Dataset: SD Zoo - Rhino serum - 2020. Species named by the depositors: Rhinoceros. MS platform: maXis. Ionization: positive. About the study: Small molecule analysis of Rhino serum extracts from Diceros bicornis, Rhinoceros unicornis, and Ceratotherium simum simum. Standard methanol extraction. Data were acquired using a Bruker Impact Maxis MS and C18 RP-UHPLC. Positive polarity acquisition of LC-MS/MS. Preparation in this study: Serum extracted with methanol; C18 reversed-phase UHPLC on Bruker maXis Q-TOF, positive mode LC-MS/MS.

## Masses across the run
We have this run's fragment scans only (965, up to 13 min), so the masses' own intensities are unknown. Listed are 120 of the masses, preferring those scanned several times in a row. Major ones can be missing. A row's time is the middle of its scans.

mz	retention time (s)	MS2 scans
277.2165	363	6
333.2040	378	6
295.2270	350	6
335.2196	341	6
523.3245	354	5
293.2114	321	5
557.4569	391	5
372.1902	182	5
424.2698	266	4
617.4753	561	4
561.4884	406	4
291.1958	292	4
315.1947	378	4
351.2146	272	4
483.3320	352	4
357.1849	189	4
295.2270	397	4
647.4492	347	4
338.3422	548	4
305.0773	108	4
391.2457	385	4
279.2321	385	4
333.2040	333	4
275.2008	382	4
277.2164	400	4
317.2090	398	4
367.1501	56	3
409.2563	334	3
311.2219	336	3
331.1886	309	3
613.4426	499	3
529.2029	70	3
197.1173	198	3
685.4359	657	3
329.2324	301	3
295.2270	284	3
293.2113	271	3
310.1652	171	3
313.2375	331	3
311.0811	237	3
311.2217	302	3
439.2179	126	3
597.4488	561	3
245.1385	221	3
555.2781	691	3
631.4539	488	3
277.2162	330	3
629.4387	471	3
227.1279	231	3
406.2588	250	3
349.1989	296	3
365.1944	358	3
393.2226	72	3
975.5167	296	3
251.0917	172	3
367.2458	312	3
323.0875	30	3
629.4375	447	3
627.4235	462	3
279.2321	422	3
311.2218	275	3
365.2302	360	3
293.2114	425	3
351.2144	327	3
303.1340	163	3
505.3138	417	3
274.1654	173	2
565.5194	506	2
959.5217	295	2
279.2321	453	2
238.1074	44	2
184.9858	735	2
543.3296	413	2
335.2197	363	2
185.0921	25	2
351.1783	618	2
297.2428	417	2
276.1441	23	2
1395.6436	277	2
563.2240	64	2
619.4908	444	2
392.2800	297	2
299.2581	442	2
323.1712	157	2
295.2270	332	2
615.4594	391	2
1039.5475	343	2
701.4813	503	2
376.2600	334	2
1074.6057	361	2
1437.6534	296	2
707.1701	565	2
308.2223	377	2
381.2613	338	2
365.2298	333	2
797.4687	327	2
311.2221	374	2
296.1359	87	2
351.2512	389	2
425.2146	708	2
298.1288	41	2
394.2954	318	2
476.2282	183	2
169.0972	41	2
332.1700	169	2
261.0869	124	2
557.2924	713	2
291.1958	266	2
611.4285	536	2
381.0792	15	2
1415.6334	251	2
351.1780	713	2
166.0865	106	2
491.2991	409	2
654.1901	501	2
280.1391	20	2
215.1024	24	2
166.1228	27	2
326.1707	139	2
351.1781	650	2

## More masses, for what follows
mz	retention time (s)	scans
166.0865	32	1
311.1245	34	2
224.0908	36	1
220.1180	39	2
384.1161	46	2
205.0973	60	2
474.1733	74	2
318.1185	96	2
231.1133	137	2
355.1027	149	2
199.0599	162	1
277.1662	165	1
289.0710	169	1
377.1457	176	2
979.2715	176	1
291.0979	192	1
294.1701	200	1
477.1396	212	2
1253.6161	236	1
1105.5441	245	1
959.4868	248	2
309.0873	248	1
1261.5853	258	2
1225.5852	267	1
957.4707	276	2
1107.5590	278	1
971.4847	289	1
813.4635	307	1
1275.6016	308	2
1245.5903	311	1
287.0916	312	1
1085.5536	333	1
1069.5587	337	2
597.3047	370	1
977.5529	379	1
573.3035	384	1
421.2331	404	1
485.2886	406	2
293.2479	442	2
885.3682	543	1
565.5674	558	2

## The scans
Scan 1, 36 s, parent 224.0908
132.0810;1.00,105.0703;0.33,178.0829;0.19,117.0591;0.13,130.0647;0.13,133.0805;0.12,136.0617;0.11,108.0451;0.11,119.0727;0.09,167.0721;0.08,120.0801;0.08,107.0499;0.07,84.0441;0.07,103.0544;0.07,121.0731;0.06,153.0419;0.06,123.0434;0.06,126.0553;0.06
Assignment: Tentatively 2-(carboxymethylamino)-3-phenylpropanoic acid, O=C(O)CNC(Cc1ccccc1)C(=O)O (C11H13NO4, [M+H]+).
Ranked candidates for C11H13NO4 [M+H]+:
  2-(carboxymethylamino)-3-phenylpropanoic acid, O=C(O)CNC(Cc1ccccc1)C(=O)O: 57%
  not listed: 43%

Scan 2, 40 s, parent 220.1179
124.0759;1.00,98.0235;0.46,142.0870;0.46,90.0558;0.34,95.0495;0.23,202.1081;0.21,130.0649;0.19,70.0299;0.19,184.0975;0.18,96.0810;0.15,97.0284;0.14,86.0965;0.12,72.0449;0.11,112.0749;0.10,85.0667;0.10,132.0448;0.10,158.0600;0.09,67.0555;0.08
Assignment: C9H17NO5, [M+H]+: pantothenic acid or an isomer (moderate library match). CC(C)(CO)C(O)C(=O)NCCC(=O)O

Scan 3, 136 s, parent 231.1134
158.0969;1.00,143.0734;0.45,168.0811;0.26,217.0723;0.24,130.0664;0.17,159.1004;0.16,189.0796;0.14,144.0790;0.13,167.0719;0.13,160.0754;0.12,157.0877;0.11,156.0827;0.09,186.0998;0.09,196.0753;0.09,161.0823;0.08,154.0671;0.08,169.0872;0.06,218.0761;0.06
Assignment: Likely Tetrahydroharman-3-carboxylic acid, CC1NC(C(=O)O)Cc2c1[nH]c1ccccc21 (C13H14N2O2, [M+H]+). Likely class: Harmala alkaloids.
Ranked candidates for C13H14N2O2 [M+H]+:
  Tetrahydroharman-3-carboxylic acid, CC1NC(C(=O)O)Cc2c1[nH]c1ccccc21: 83%
  not listed: 17%

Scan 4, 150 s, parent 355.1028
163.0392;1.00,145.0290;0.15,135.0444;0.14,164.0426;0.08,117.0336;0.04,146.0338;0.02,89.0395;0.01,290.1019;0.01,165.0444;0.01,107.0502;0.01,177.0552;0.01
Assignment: Putatively Chlorogenic Acid (C16H18O9, [M+H]+): O=C(C=Cc1ccc(O)c(O)c1)OC1CC(O)(C(=O)O)CC(O)C1O The isomer Cryptochlorogenic acid (O=C(C=Cc1ccc(O)c(O)c1)OC1C(O)CC(O)(C(=O)O)CC1O) fits about as well.

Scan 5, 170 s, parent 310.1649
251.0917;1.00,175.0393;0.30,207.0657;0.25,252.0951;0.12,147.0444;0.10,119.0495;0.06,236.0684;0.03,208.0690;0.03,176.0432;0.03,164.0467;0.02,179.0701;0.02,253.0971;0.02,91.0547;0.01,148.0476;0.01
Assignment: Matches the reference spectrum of Sinapine. Formula C16H24NO5, ion [M]+, structure O(C)c1cc(C=CC(=O)OCC[N+](C)(C)C)cc(OC)c1O.

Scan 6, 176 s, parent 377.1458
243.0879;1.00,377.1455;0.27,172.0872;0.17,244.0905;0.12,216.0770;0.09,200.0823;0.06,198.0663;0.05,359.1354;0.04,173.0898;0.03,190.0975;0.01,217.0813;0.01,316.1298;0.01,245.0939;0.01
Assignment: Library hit: Riboflavin; C17H20N4O6; [M+H]+; Cc1cc2nc3c(=O)[nH]c(=O)nc-3n(CC(O)C(O)C(O)CO)c2cc1C.

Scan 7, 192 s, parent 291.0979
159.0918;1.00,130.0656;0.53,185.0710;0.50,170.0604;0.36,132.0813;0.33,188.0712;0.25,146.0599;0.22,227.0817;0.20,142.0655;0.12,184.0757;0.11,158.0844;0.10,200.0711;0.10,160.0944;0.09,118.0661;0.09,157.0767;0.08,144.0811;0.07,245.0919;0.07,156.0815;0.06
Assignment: Neutral losses: CH2O2 + H2O to 227.0817. Tentatively Malonyltryptophan, O=C(O)CC(=O)NC(Cc1c[nH]c2ccccc12)C(=O)O (C14H14N2O5, [M+H]+).
Ranked candidates for C14H14N2O5 [M+H]+:
  Malonyltryptophan, O=C(O)CC(=O)NC(Cc1c[nH]c2ccccc12)C(=O)O: 66%
  not listed: 34%

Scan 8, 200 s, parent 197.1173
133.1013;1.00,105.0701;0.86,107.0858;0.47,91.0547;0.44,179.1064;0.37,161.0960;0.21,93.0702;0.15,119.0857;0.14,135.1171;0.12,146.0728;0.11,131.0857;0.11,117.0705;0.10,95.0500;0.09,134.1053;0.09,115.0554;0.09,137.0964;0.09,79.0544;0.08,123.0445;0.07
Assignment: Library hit: Loliolide; C11H16O3; [M+H]+; C1(C)(C)CC(O)CC2(C)OC(=O)C=C12.

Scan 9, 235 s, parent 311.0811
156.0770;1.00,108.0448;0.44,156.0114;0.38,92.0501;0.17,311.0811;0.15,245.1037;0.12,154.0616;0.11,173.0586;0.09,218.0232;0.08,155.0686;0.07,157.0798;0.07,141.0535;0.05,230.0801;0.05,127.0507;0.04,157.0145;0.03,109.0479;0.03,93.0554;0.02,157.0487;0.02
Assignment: Likely Sulfadimethoxine, COc1cc(NS(=O)(=O)c2ccc(N)cc2)nc(OC)n1 (C12H14N4O4S, [M+H]+). Likely class: Benzene and substituted derivatives.
Ranked candidates for C12H14N4O4S [M+H]+:
  Sulfadimethoxine, COc1cc(NS(=O)(=O)c2ccc(N)cc2)nc(OC)n1: 79%
  sulphamoprine, COc1cc(OC)nc(NS(=O)(=O)c2ccc(N)cc2)n1: 9%
  Sulfadoxine, COc1ncnc(NS(=O)(=O)c2ccc(N)cc2)c1OC: 5%
  not listed: 7%

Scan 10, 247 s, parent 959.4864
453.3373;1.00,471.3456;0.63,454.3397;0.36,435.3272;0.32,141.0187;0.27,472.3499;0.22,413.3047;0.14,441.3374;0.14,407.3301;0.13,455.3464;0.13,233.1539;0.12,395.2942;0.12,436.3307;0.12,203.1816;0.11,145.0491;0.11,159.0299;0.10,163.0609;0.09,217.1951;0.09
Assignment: Tentatively CC1(C)CCC2(C(=O)OC3OC(CO)C(O)C(O)C3O)CCC3(C)C(=CCC4C5(C)CC(O)C(OC6OC(C(=O)O)C(O)C(OC7OCC(O)C(O)C7O)C6O)C(C)(CO)C5CCC43C)C2C1 or a related isomer (C47H74O20, [M+H]+).
Ranked candidates for C47H74O20 [M+H]+:
  CC1(C)CCC2(C(=O)OC3OC(CO)C(O)C(O)C3O)CCC3(C)C(=CCC4C5(C)CC(O)C(OC6OC(C(=O)O)C(O)C(OC7OCC(O)C(O)C7O)C6O)C(C)(CO)C5CCC43C)C2C1: 10%
  not listed: 90%

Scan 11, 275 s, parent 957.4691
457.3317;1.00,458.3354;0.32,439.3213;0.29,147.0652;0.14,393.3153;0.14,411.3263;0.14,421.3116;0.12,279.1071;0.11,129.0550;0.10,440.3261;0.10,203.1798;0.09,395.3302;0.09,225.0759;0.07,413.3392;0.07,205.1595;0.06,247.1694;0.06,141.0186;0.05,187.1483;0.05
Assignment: Tentatively CC1OC(OC2C(OC(=O)C34CCC(C)(C)CC3C3=CCC5C6(C)CC(O)C(OC7OC(C(=O)O)C(O)C(O)C7O)C(C)(C(=O)O)C6CCC5(C)C3(C)CC4)OCC(O)C2O)C(O)C(O)C1O or a related isomer (C47H72O20, [M+H]+).
Ranked candidates for C47H72O20 [M+H]+:
  CC1OC(OC2C(OC(=O)C34CCC(C)(C)CC3C3=CCC5C6(C)CC(O)C(OC7OC(C(=O)O)C(O)C(O)C7O)C(C)(C(=O)O)C6CCC5(C)C3(C)CC4)OCC(O)C2O)C(O)C(O)C1O: 41%
  Celosin H, CC1(C)CCC2(C(=O)OC3OC(CO)C(O)C(O)C3O)CCC3(C)C(=CCC4C5(C)CC(O)C(OC6OC(C(=O)O)C(O)C(OC7OCC(O)C(O)C7O)C6O)C(C)(C=O)C5CCC43C)C2C1: 3%
  CC1OC(OC(=O)C23CCC(C)(C)CC2C2=CCC4C5(C)CC(O)C(OC6OC(C(=O)O)C(O)C(O)C6O)C(C)(C(=O)O)C5CCC4(C)C2(C)CC3)C(OC2OCC(O)C(O)C2O)C(O)C1O (in silico): 3%
  not listed: 53%

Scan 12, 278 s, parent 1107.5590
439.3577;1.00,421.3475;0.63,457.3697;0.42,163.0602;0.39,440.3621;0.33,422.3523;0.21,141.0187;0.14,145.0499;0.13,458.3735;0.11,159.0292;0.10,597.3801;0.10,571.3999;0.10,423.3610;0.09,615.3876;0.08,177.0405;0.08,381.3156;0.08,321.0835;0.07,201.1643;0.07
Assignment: C53H86O24, [M+H]+: CC1(C)CC2C3=CCC4C5(C)CCC(OC6OC(C(=O)O)C(O)C(O)C6OC6OC(CO)C(O)C(O)C6O)C(C)(CO)C5CCC4(C)C3(C)CCC2(C)C(OC2OCC(O)C(OC3OC(CO)C(O)C(O)C3O)C2O)C1O or an isomer (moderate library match).

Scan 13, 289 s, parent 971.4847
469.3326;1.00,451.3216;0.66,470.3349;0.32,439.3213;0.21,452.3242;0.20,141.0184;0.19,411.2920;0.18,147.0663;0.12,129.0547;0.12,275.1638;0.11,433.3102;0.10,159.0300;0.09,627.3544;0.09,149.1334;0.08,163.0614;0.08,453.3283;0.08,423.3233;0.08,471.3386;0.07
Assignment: Tentatively CC1OC(OC2C(OC3C(OC4CCC5(C)C(CCC6(C)C5CC=C5C7CC(C)(C(=O)O)CC(=O)C7(C)CCC56C)C4(C)CO)OC(C(=O)O)C(O)C3O)OC(CO)C(O)C2O)C(O)C(O)C1O or a related isomer (C48H74O20, [M+H]+).

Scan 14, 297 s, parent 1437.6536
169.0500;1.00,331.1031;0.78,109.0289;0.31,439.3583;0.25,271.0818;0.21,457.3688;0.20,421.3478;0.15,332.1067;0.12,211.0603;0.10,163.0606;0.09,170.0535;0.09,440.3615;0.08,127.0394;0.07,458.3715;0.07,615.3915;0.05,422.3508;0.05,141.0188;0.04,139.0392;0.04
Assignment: C67H104O33, [M+H]+: soyasaponin Ab or an isomer (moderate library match). C1=C2C3CC(C)(C)C(O)C(OC4OCC(O)C(OC5OC(COC(C)=O)C(OC(C)=O)C(OC(C)=O)C5OC(C)=O)C4O)C3(C)CCC2(C)C2(C)CCC3C(C)(CO)C(OC4OC(C(=O)O)C(O)C(O)C4OC4OC(CO)C(O)C(O)C4OC4OC(CO)C(O)C(O)C4O)CCC3(C)C2C1

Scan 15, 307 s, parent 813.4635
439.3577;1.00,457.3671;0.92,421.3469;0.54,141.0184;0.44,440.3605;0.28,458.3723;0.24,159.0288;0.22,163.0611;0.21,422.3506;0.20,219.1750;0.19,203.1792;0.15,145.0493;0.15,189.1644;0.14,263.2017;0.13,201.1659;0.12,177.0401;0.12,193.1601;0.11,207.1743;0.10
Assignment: Tentatively Kudzusaponin SA1, CC1(C)CC2C3=CCC4C5(C)CCC(OC6OC(C(=O)O)C(O)C(O)C6OC6OC(CO)C(O)C(O)C6O)C(C)(CO)C5CCC4(C)C3(C)CCC2(C)C(O)C1O or a related isomer (C42H68O15, [M+H]+).
Ranked candidates for C42H68O15 [M+H]+:
  Kudzusaponin SA1, CC1(C)CC2C3=CCC4C5(C)CCC(OC6OC(C(=O)O)C(O)C(O)C6OC6OC(CO)C(O)C(O)C6O)C(C)(CO)C5CCC4(C)C3(C)CCC2(C)C(O)C1O: 35%
  CC1(CO)CCC2(CO)C(O)CC3(C)C(=CCC4C5(C)CCC(OC6OC(C(=O)O)C(O)C(OC7OC(CO)C(O)C(O)C7O)C6O)C(C)(C)C5CCC43C)C2C1: 4%
  CC1(CO)CC(O)C2(C)CCC3(C)C(=CCC4C5(C)CCC(OC6OC(C(=O)O)C(O)C(O)C6OC6OC(CO)C(O)C(O)C6O)C(C)(CO)C5CCC43C)C2C1: 4%
  not listed: 57%

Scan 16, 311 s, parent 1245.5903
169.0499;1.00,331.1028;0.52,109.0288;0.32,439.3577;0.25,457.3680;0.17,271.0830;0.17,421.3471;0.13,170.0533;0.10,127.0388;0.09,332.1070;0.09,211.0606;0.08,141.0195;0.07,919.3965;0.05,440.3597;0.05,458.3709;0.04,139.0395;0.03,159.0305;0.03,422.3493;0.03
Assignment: Tentatively Soyasaponin Ah, CC(=O)OCC1OC(OC2C(O)COC(OC3C(O)C(C)(C)CC4C5=CCC6C7(C)CCC(OC8OC(C(=O)O)C(O)C(O)C8OC8OCC(O)C(O)C8O)C(C)(CO)C7CCC6(C)C5(C)CCC43C)C2O)C(OC(C)=O)C(OC(C)=O)C1OC(C)=O or a related isomer (C60H92O27, [M+H]+).

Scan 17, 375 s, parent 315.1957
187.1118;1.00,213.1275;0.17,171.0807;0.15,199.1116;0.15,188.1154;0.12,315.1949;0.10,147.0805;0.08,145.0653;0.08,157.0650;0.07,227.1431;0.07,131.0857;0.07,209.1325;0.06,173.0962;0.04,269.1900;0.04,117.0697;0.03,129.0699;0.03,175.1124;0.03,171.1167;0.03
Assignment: Level 2: 1,4a-dimethyl-9-oxo-7-propan-2-yl-3,4,10,10a-tetrahydro-2H-phenanthrene-1-carboxylic acid | C20H26O3 | [M+H]+ | CC(C)c1ccc2c(c1)C(=O)CC1C(C)(C(=O)O)CCCC21C

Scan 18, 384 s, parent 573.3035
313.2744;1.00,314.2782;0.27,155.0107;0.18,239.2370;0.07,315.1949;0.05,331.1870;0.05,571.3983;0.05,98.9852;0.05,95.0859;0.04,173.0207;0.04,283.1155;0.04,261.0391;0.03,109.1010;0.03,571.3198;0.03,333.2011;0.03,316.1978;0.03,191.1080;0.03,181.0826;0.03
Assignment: Likely the lipid LPI 16:0 (C25H49O12P, [M+H]+).

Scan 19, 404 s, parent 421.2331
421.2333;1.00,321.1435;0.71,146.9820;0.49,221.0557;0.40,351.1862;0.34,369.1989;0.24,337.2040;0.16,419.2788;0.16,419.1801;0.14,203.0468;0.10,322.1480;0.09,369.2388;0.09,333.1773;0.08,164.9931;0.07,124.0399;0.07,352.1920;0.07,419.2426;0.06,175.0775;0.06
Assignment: Tentatively Tri(butoxyethyl)phosphate, CCCCOCCOP(=O)(OCCOCCCC)OCCOCCCC (C18H39O7P, [M+Na]+).

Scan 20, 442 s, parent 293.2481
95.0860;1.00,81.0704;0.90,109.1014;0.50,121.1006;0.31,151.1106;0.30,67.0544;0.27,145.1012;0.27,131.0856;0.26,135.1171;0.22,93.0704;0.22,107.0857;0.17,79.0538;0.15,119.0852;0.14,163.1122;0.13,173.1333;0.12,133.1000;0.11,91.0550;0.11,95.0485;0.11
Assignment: A weak lead: FA 18:3 methyl ester, C19H32O2, [M+H]+.

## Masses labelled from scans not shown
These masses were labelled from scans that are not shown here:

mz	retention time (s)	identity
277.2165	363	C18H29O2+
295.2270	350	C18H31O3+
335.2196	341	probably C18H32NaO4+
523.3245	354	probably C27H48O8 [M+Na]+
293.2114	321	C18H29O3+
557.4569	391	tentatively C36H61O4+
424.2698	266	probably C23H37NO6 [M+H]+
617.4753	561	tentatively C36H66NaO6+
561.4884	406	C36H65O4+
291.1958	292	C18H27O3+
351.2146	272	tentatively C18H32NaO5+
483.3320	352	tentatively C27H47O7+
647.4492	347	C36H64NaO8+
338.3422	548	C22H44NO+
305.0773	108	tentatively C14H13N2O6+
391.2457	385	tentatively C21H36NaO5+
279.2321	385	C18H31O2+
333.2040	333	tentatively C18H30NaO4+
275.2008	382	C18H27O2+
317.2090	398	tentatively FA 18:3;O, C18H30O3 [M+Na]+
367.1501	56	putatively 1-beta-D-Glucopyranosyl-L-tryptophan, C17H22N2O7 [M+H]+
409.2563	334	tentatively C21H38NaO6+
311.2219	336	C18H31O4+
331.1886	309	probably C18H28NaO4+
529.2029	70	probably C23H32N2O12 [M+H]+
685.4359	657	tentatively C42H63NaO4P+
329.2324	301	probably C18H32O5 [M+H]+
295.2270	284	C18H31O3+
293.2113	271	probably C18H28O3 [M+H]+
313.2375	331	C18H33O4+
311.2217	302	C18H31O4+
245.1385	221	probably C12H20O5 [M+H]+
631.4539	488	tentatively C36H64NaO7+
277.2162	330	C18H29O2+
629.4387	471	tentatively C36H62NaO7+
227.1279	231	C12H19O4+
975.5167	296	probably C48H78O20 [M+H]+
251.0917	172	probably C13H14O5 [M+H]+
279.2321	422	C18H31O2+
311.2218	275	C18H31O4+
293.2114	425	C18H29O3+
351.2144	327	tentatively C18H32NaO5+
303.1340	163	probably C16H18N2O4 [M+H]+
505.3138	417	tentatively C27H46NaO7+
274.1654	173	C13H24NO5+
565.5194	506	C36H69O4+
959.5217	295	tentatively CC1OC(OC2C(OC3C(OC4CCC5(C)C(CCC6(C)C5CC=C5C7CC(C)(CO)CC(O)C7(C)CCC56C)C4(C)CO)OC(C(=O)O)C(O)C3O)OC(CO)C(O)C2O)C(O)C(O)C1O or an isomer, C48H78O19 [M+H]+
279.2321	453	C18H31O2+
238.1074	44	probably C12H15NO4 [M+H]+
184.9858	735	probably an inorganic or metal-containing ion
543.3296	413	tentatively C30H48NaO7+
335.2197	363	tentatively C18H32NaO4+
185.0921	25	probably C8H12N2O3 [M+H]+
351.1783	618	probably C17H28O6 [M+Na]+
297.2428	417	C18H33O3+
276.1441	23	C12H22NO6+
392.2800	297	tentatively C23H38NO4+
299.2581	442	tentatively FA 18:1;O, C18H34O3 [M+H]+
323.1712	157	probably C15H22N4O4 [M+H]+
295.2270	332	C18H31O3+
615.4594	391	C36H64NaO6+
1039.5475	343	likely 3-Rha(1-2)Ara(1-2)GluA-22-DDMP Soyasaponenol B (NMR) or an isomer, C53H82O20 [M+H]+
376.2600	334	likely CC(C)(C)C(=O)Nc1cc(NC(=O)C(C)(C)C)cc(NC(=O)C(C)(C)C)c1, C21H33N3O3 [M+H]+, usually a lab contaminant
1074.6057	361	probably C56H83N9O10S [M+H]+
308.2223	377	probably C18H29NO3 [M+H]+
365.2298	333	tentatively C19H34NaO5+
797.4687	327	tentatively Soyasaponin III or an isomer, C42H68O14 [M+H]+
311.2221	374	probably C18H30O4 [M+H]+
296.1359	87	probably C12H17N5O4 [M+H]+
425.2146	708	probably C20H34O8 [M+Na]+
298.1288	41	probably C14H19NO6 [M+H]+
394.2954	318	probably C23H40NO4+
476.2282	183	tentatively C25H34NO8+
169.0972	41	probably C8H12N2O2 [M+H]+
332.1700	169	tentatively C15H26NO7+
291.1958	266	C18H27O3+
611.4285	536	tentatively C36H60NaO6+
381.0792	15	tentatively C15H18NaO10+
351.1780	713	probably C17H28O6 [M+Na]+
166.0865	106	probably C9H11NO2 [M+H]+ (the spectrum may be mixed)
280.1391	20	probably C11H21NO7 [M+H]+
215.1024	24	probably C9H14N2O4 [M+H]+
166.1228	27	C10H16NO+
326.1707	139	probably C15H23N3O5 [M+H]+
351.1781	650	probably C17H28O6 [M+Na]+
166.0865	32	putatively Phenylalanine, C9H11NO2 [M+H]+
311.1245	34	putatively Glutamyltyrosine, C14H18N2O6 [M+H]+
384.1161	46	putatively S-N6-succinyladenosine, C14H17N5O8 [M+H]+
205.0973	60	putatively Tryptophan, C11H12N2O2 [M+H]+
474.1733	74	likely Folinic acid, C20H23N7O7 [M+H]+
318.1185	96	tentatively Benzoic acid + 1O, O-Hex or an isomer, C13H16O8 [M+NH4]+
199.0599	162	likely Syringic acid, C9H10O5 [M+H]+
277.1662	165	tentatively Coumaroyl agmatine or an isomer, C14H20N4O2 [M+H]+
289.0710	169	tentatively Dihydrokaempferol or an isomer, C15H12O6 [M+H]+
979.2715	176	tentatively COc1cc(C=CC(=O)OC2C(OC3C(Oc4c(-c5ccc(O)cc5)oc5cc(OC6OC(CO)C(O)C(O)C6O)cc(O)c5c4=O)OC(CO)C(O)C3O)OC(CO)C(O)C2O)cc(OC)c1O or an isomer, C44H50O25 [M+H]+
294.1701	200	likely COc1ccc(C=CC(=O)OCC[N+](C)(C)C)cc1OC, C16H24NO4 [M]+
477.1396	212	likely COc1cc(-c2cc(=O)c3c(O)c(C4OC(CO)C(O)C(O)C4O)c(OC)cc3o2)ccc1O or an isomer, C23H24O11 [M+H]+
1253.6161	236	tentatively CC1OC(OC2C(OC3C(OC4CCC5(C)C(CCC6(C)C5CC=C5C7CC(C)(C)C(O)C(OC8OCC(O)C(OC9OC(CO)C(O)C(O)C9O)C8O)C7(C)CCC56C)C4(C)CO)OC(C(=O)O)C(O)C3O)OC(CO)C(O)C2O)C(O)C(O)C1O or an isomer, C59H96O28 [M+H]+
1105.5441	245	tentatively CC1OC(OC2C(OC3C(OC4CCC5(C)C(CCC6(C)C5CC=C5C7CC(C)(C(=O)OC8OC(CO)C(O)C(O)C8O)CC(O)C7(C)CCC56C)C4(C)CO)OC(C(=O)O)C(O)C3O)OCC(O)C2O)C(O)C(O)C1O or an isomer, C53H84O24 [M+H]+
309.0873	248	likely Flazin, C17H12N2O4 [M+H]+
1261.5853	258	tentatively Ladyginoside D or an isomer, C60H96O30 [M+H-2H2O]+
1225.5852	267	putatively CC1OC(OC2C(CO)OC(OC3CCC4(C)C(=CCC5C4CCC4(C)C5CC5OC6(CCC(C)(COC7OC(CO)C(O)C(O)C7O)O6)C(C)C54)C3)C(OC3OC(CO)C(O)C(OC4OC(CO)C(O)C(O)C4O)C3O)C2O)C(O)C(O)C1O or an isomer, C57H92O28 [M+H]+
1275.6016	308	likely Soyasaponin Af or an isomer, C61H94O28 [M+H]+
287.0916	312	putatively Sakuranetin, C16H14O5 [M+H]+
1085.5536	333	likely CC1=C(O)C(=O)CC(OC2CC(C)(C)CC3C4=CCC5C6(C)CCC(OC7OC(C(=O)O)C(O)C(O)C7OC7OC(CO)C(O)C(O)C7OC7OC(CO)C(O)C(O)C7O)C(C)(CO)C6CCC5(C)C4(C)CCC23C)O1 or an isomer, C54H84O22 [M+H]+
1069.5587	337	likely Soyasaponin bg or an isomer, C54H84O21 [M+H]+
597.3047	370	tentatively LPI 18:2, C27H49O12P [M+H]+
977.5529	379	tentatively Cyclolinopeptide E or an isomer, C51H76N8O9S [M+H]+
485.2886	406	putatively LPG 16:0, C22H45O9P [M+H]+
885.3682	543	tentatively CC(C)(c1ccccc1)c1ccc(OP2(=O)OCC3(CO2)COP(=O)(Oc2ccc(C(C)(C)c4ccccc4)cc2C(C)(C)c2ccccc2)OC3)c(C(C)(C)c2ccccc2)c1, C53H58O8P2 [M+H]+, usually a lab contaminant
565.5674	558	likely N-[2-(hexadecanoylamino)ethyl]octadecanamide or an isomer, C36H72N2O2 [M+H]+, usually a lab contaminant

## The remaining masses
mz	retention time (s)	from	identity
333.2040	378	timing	probably [M+Na]+ of the molecule that gives 311.2221 (C18H30O4)
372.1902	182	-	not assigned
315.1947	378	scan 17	putatively 1,4a-dimethyl-9-oxo-7-propan-2-yl-3,4,10,10a-tetrahydro-2H-phenanthrene-1-carboxylic acid, C20H26O3 [M+H]+
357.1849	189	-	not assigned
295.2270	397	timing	probably [M+H]+ of the molecule that gives 317.2090 (tentatively FA 18:3;O)
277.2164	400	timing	probably [M+H-H2O]+ of the molecule that gives 317.2090 (tentatively FA 18:3;O)
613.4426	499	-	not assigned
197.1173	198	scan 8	putatively Loliolide, C11H16O3 [M+H]+
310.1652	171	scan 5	putatively Sinapine, C16H24NO5 [M]+
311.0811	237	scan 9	likely Sulfadimethoxine, C12H14N4O4S [M+H]+, often an added standard
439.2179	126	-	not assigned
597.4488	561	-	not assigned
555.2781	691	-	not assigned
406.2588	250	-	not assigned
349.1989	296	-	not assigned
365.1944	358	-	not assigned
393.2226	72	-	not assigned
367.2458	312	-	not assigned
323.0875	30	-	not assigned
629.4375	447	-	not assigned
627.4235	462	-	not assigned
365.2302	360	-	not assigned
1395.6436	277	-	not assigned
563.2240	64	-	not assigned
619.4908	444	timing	probably [2M+Na]+ of the molecule that gives 299.2581 (tentatively FA 18:1;O)
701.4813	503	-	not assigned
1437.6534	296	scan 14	tentatively soyasaponin Ab or an isomer, C67H104O33 [M+H]+
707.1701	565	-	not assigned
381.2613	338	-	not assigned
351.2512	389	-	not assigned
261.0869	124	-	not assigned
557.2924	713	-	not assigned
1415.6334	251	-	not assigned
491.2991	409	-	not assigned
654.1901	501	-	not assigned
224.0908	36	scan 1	tentatively 2-(carboxymethylamino)-3-phenylpropanoic acid, C11H13NO4 [M+H]+
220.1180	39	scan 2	tentatively pantothenic acid or an isomer, C9H17NO5 [M+H]+
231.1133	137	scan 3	likely Tetrahydroharman-3-carboxylic acid, C13H14N2O2 [M+H]+
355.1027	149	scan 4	putatively Chlorogenic Acid or an isomer, C16H18O9 [M+H]+
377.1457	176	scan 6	putatively Riboflavin, C17H20N4O6 [M+H]+
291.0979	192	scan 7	tentatively Malonyltryptophan, C14H14N2O5 [M+H]+
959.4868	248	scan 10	tentatively CC1(C)CCC2(C(=O)OC3OC(CO)C(O)C(O)C3O)CCC3(C)C(=CCC4C5(C)CC(O)C(OC6OC(C(=O)O)C(O)C(OC7OCC(O)C(O)C7O)C6O)C(C)(CO)C5CCC43C)C2C1 or an isomer, C47H74O20 [M+H]+
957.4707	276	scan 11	tentatively CC1OC(OC2C(OC(=O)C34CCC(C)(C)CC3C3=CCC5C6(C)CC(O)C(OC7OC(C(=O)O)C(O)C(O)C7O)C(C)(C(=O)O)C6CCC5(C)C3(C)CC4)OCC(O)C2O)C(O)C(O)C1O or an isomer, C47H72O20 [M+H]+
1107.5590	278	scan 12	tentatively CC1(C)CC2C3=CCC4C5(C)CCC(OC6OC(C(=O)O)C(O)C(O)C6OC6OC(CO)C(O)C(O)C6O)C(C)(CO)C5CCC4(C)C3(C)CCC2(C)C(OC2OCC(O)C(OC3OC(CO)C(O)C(O)C3O)C2O)C1O or an isomer, C53H86O24 [M+H]+
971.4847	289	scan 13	tentatively CC1OC(OC2C(OC3C(OC4CCC5(C)C(CCC6(C)C5CC=C5C7CC(C)(C(=O)O)CC(=O)C7(C)CCC56C)C4(C)CO)OC(C(=O)O)C(O)C3O)OC(CO)C(O)C2O)C(O)C(O)C1O or an isomer, C48H74O20 [M+H]+
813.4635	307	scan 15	tentatively Kudzusaponin SA1 or an isomer, C42H68O15 [M+H]+
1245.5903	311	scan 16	tentatively Soyasaponin Ah or an isomer, C60H92O27 [M+H]+
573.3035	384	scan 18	likely LPI 16:0, C25H49O12P [M+H]+
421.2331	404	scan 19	tentatively Tri(butoxyethyl)phosphate, C18H39O7P [M+Na]+, usually a lab contaminant
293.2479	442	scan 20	tentatively FA 18:3 methyl ester, C19H32O2 [M+H]+

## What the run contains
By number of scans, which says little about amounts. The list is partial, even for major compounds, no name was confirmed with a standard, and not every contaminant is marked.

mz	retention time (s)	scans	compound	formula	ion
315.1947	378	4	putatively 1,4a-dimethyl-9-oxo-7-propan-2-yl-3,4,10,10a-tetrahydro-2H-phenanthrene-1-carboxylic acid	C20H26O3	[M+H]+
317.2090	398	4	tentatively FA 18:3;O	C18H30O3	[M+Na]+
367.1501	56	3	putatively 1-beta-D-Glucopyranosyl-L-tryptophan	C17H22N2O7	[M+H]+
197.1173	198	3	putatively Loliolide	C11H16O3	[M+H]+
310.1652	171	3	putatively Sinapine	C16H24NO5	[M]+
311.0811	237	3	likely Sulfadimethoxine, often an added standard	C12H14N4O4S	[M+H]+
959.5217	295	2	tentatively CC1OC(OC2C(OC3C(OC4CCC5(C)C(CCC6(C)C5CC=C5C7CC(C)(CO)CC(O)C7(C)CCC56C)C4(C)CO)OC(C(=O)O)C(O)C3O)OC(CO)C(O)C2O)C(O)C(O)C1O or an isomer	C48H78O19	[M+H]+
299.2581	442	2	tentatively FA 18:1;O	C18H34O3	[M+H]+
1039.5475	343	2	likely 3-Rha(1-2)Ara(1-2)GluA-22-DDMP Soyasaponenol B (NMR) or an isomer	C53H82O20	[M+H]+
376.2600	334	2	likely CC(C)(C)C(=O)Nc1cc(NC(=O)C(C)(C)C)cc(NC(=O)C(C)(C)C)c1, usually a lab contaminant	C21H33N3O3	[M+H]+
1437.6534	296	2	tentatively soyasaponin Ab or an isomer	C67H104O33	[M+H]+
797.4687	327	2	tentatively Soyasaponin III or an isomer	C42H68O14	[M+H]+
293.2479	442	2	tentatively FA 18:3 methyl ester	C19H32O2	[M+H]+
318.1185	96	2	tentatively Benzoic acid + 1O, O-Hex or an isomer	C13H16O8	[M+NH4]+
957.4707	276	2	tentatively CC1OC(OC2C(OC(=O)C34CCC(C)(C)CC3C3=CCC5C6(C)CC(O)C(OC7OC(C(=O)O)C(O)C(O)C7O)C(C)(C(=O)O)C6CCC5(C)C3(C)CC4)OCC(O)C2O)C(O)C(O)C1O or an isomer	C47H72O20	[M+H]+
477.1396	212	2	likely COc1cc(-c2cc(=O)c3c(O)c(C4OC(CO)C(O)C(O)C4O)c(OC)cc3o2)ccc1O or an isomer	C23H24O11	[M+H]+
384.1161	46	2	putatively S-N6-succinyladenosine	C14H17N5O8	[M+H]+
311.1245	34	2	putatively Glutamyltyrosine	C14H18N2O6	[M+H]+
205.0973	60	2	putatively Tryptophan	C11H12N2O2	[M+H]+
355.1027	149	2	putatively Chlorogenic Acid or an isomer	C16H18O9	[M+H]+
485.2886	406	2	putatively LPG 16:0	C22H45O9P	[M+H]+
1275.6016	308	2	likely Soyasaponin Af or an isomer	C61H94O28	[M+H]+
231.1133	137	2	likely Tetrahydroharman-3-carboxylic acid	C13H14N2O2	[M+H]+
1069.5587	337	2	likely Soyasaponin bg or an isomer	C54H84O21	[M+H]+
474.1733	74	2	likely Folinic acid	C20H23N7O7	[M+H]+
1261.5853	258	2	tentatively Ladyginoside D or an isomer	C60H96O30	[M+H-2H2O]+
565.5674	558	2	likely N-[2-(hexadecanoylamino)ethyl]octadecanamide or an isomer, usually a lab contaminant	C36H72N2O2	[M+H]+
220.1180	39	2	tentatively pantothenic acid or an isomer	C9H17NO5	[M+H]+
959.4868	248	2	tentatively CC1(C)CCC2(C(=O)OC3OC(CO)C(O)C(O)C3O)CCC3(C)C(=CCC4C5(C)CC(O)C(OC6OC(C(=O)O)C(O)C(OC7OCC(O)C(O)C7O)C6O)C(C)(CO)C5CCC43C)C2C1 or an isomer	C47H74O20	[M+H]+
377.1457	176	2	putatively Riboflavin	C17H20N4O6	[M+H]+
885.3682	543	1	tentatively CC(C)(c1ccccc1)c1ccc(OP2(=O)OCC3(CO2)COP(=O)(Oc2ccc(C(C)(C)c4ccccc4)cc2C(C)(C)c2ccccc2)OC3)c(C(C)(C)c2ccccc2)c1, usually a lab contaminant	C53H58O8P2	[M+H]+
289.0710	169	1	tentatively Dihydrokaempferol or an isomer	C15H12O6	[M+H]+
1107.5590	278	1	tentatively CC1(C)CC2C3=CCC4C5(C)CCC(OC6OC(C(=O)O)C(O)C(O)C6OC6OC(CO)C(O)C(O)C6O)C(C)(CO)C5CCC4(C)C3(C)CCC2(C)C(OC2OCC(O)C(OC3OC(CO)C(O)C(O)C3O)C2O)C1O or an isomer	C53H86O24	[M+H]+
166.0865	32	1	putatively Phenylalanine	C9H11NO2	[M+H]+
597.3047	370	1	tentatively LPI 18:2	C27H49O12P	[M+H]+
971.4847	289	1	tentatively CC1OC(OC2C(OC3C(OC4CCC5(C)C(CCC6(C)C5CC=C5C7CC(C)(C(=O)O)CC(=O)C7(C)CCC56C)C4(C)CO)OC(C(=O)O)C(O)C3O)OC(CO)C(O)C2O)C(O)C(O)C1O or an isomer	C48H74O20	[M+H]+
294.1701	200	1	likely COc1ccc(C=CC(=O)OCC[N+](C)(C)C)cc1OC	C16H24NO4	[M]+
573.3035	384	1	likely LPI 16:0	C25H49O12P	[M+H]+
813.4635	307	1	tentatively Kudzusaponin SA1 or an isomer	C42H68O15	[M+H]+
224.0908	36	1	tentatively 2-(carboxymethylamino)-3-phenylpropanoic acid	C11H13NO4	[M+H]+
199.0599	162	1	likely Syringic acid	C9H10O5	[M+H]+
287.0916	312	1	putatively Sakuranetin	C16H14O5	[M+H]+
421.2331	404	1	tentatively Tri(butoxyethyl)phosphate, usually a lab contaminant	C18H39O7P	[M+Na]+
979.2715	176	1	tentatively COc1cc(C=CC(=O)OC2C(OC3C(Oc4c(-c5ccc(O)cc5)oc5cc(OC6OC(CO)C(O)C(O)C6O)cc(O)c5c4=O)OC(CO)C(O)C3O)OC(CO)C(O)C2O)cc(OC)c1O or an isomer	C44H50O25	[M+H]+
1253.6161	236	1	tentatively CC1OC(OC2C(OC3C(OC4CCC5(C)C(CCC6(C)C5CC=C5C7CC(C)(C)C(O)C(OC8OCC(O)C(OC9OC(CO)C(O)C(O)C9O)C8O)C7(C)CCC56C)C4(C)CO)OC(C(=O)O)C(O)C3O)OC(CO)C(O)C2O)C(O)C(O)C1O or an isomer	C59H96O28	[M+H]+
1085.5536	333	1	likely CC1=C(O)C(=O)CC(OC2CC(C)(C)CC3C4=CCC5C6(C)CCC(OC7OC(C(=O)O)C(O)C(O)C7OC7OC(CO)C(O)C(O)C7OC7OC(CO)C(O)C(O)C7O)C(C)(CO)C6CCC5(C)C4(C)CCC23C)O1 or an isomer	C54H84O22	[M+H]+
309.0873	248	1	likely Flazin	C17H12N2O4	[M+H]+
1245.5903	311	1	tentatively Soyasaponin Ah or an isomer	C60H92O27	[M+H]+
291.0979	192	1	tentatively Malonyltryptophan	C14H14N2O5	[M+H]+
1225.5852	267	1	putatively CC1OC(OC2C(CO)OC(OC3CCC4(C)C(=CCC5C4CCC4(C)C5CC5OC6(CCC(C)(COC7OC(CO)C(O)C(O)C7O)O6)C(C)C54)C3)C(OC3OC(CO)C(O)C(OC4OC(CO)C(O)C(O)C4O)C3O)C2O)C(O)C(O)C1O or an isomer	C57H92O28	[M+H]+
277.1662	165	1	tentatively Coumaroyl agmatine or an isomer	C14H20N4O2	[M+H]+
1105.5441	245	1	tentatively CC1OC(OC2C(OC3C(OC4CCC5(C)C(CCC6(C)C5CC=C5C7CC(C)(C(=O)OC8OC(CO)C(O)C(O)C8O)CC(O)C7(C)CCC56C)C4(C)CO)OC(C(=O)O)C(O)C3O)OCC(O)C2O)C(O)C(O)C1O or an isomer	C53H84O24	[M+H]+
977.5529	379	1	tentatively Cyclolinopeptide E or an isomer	C51H76N8O9S	[M+H]+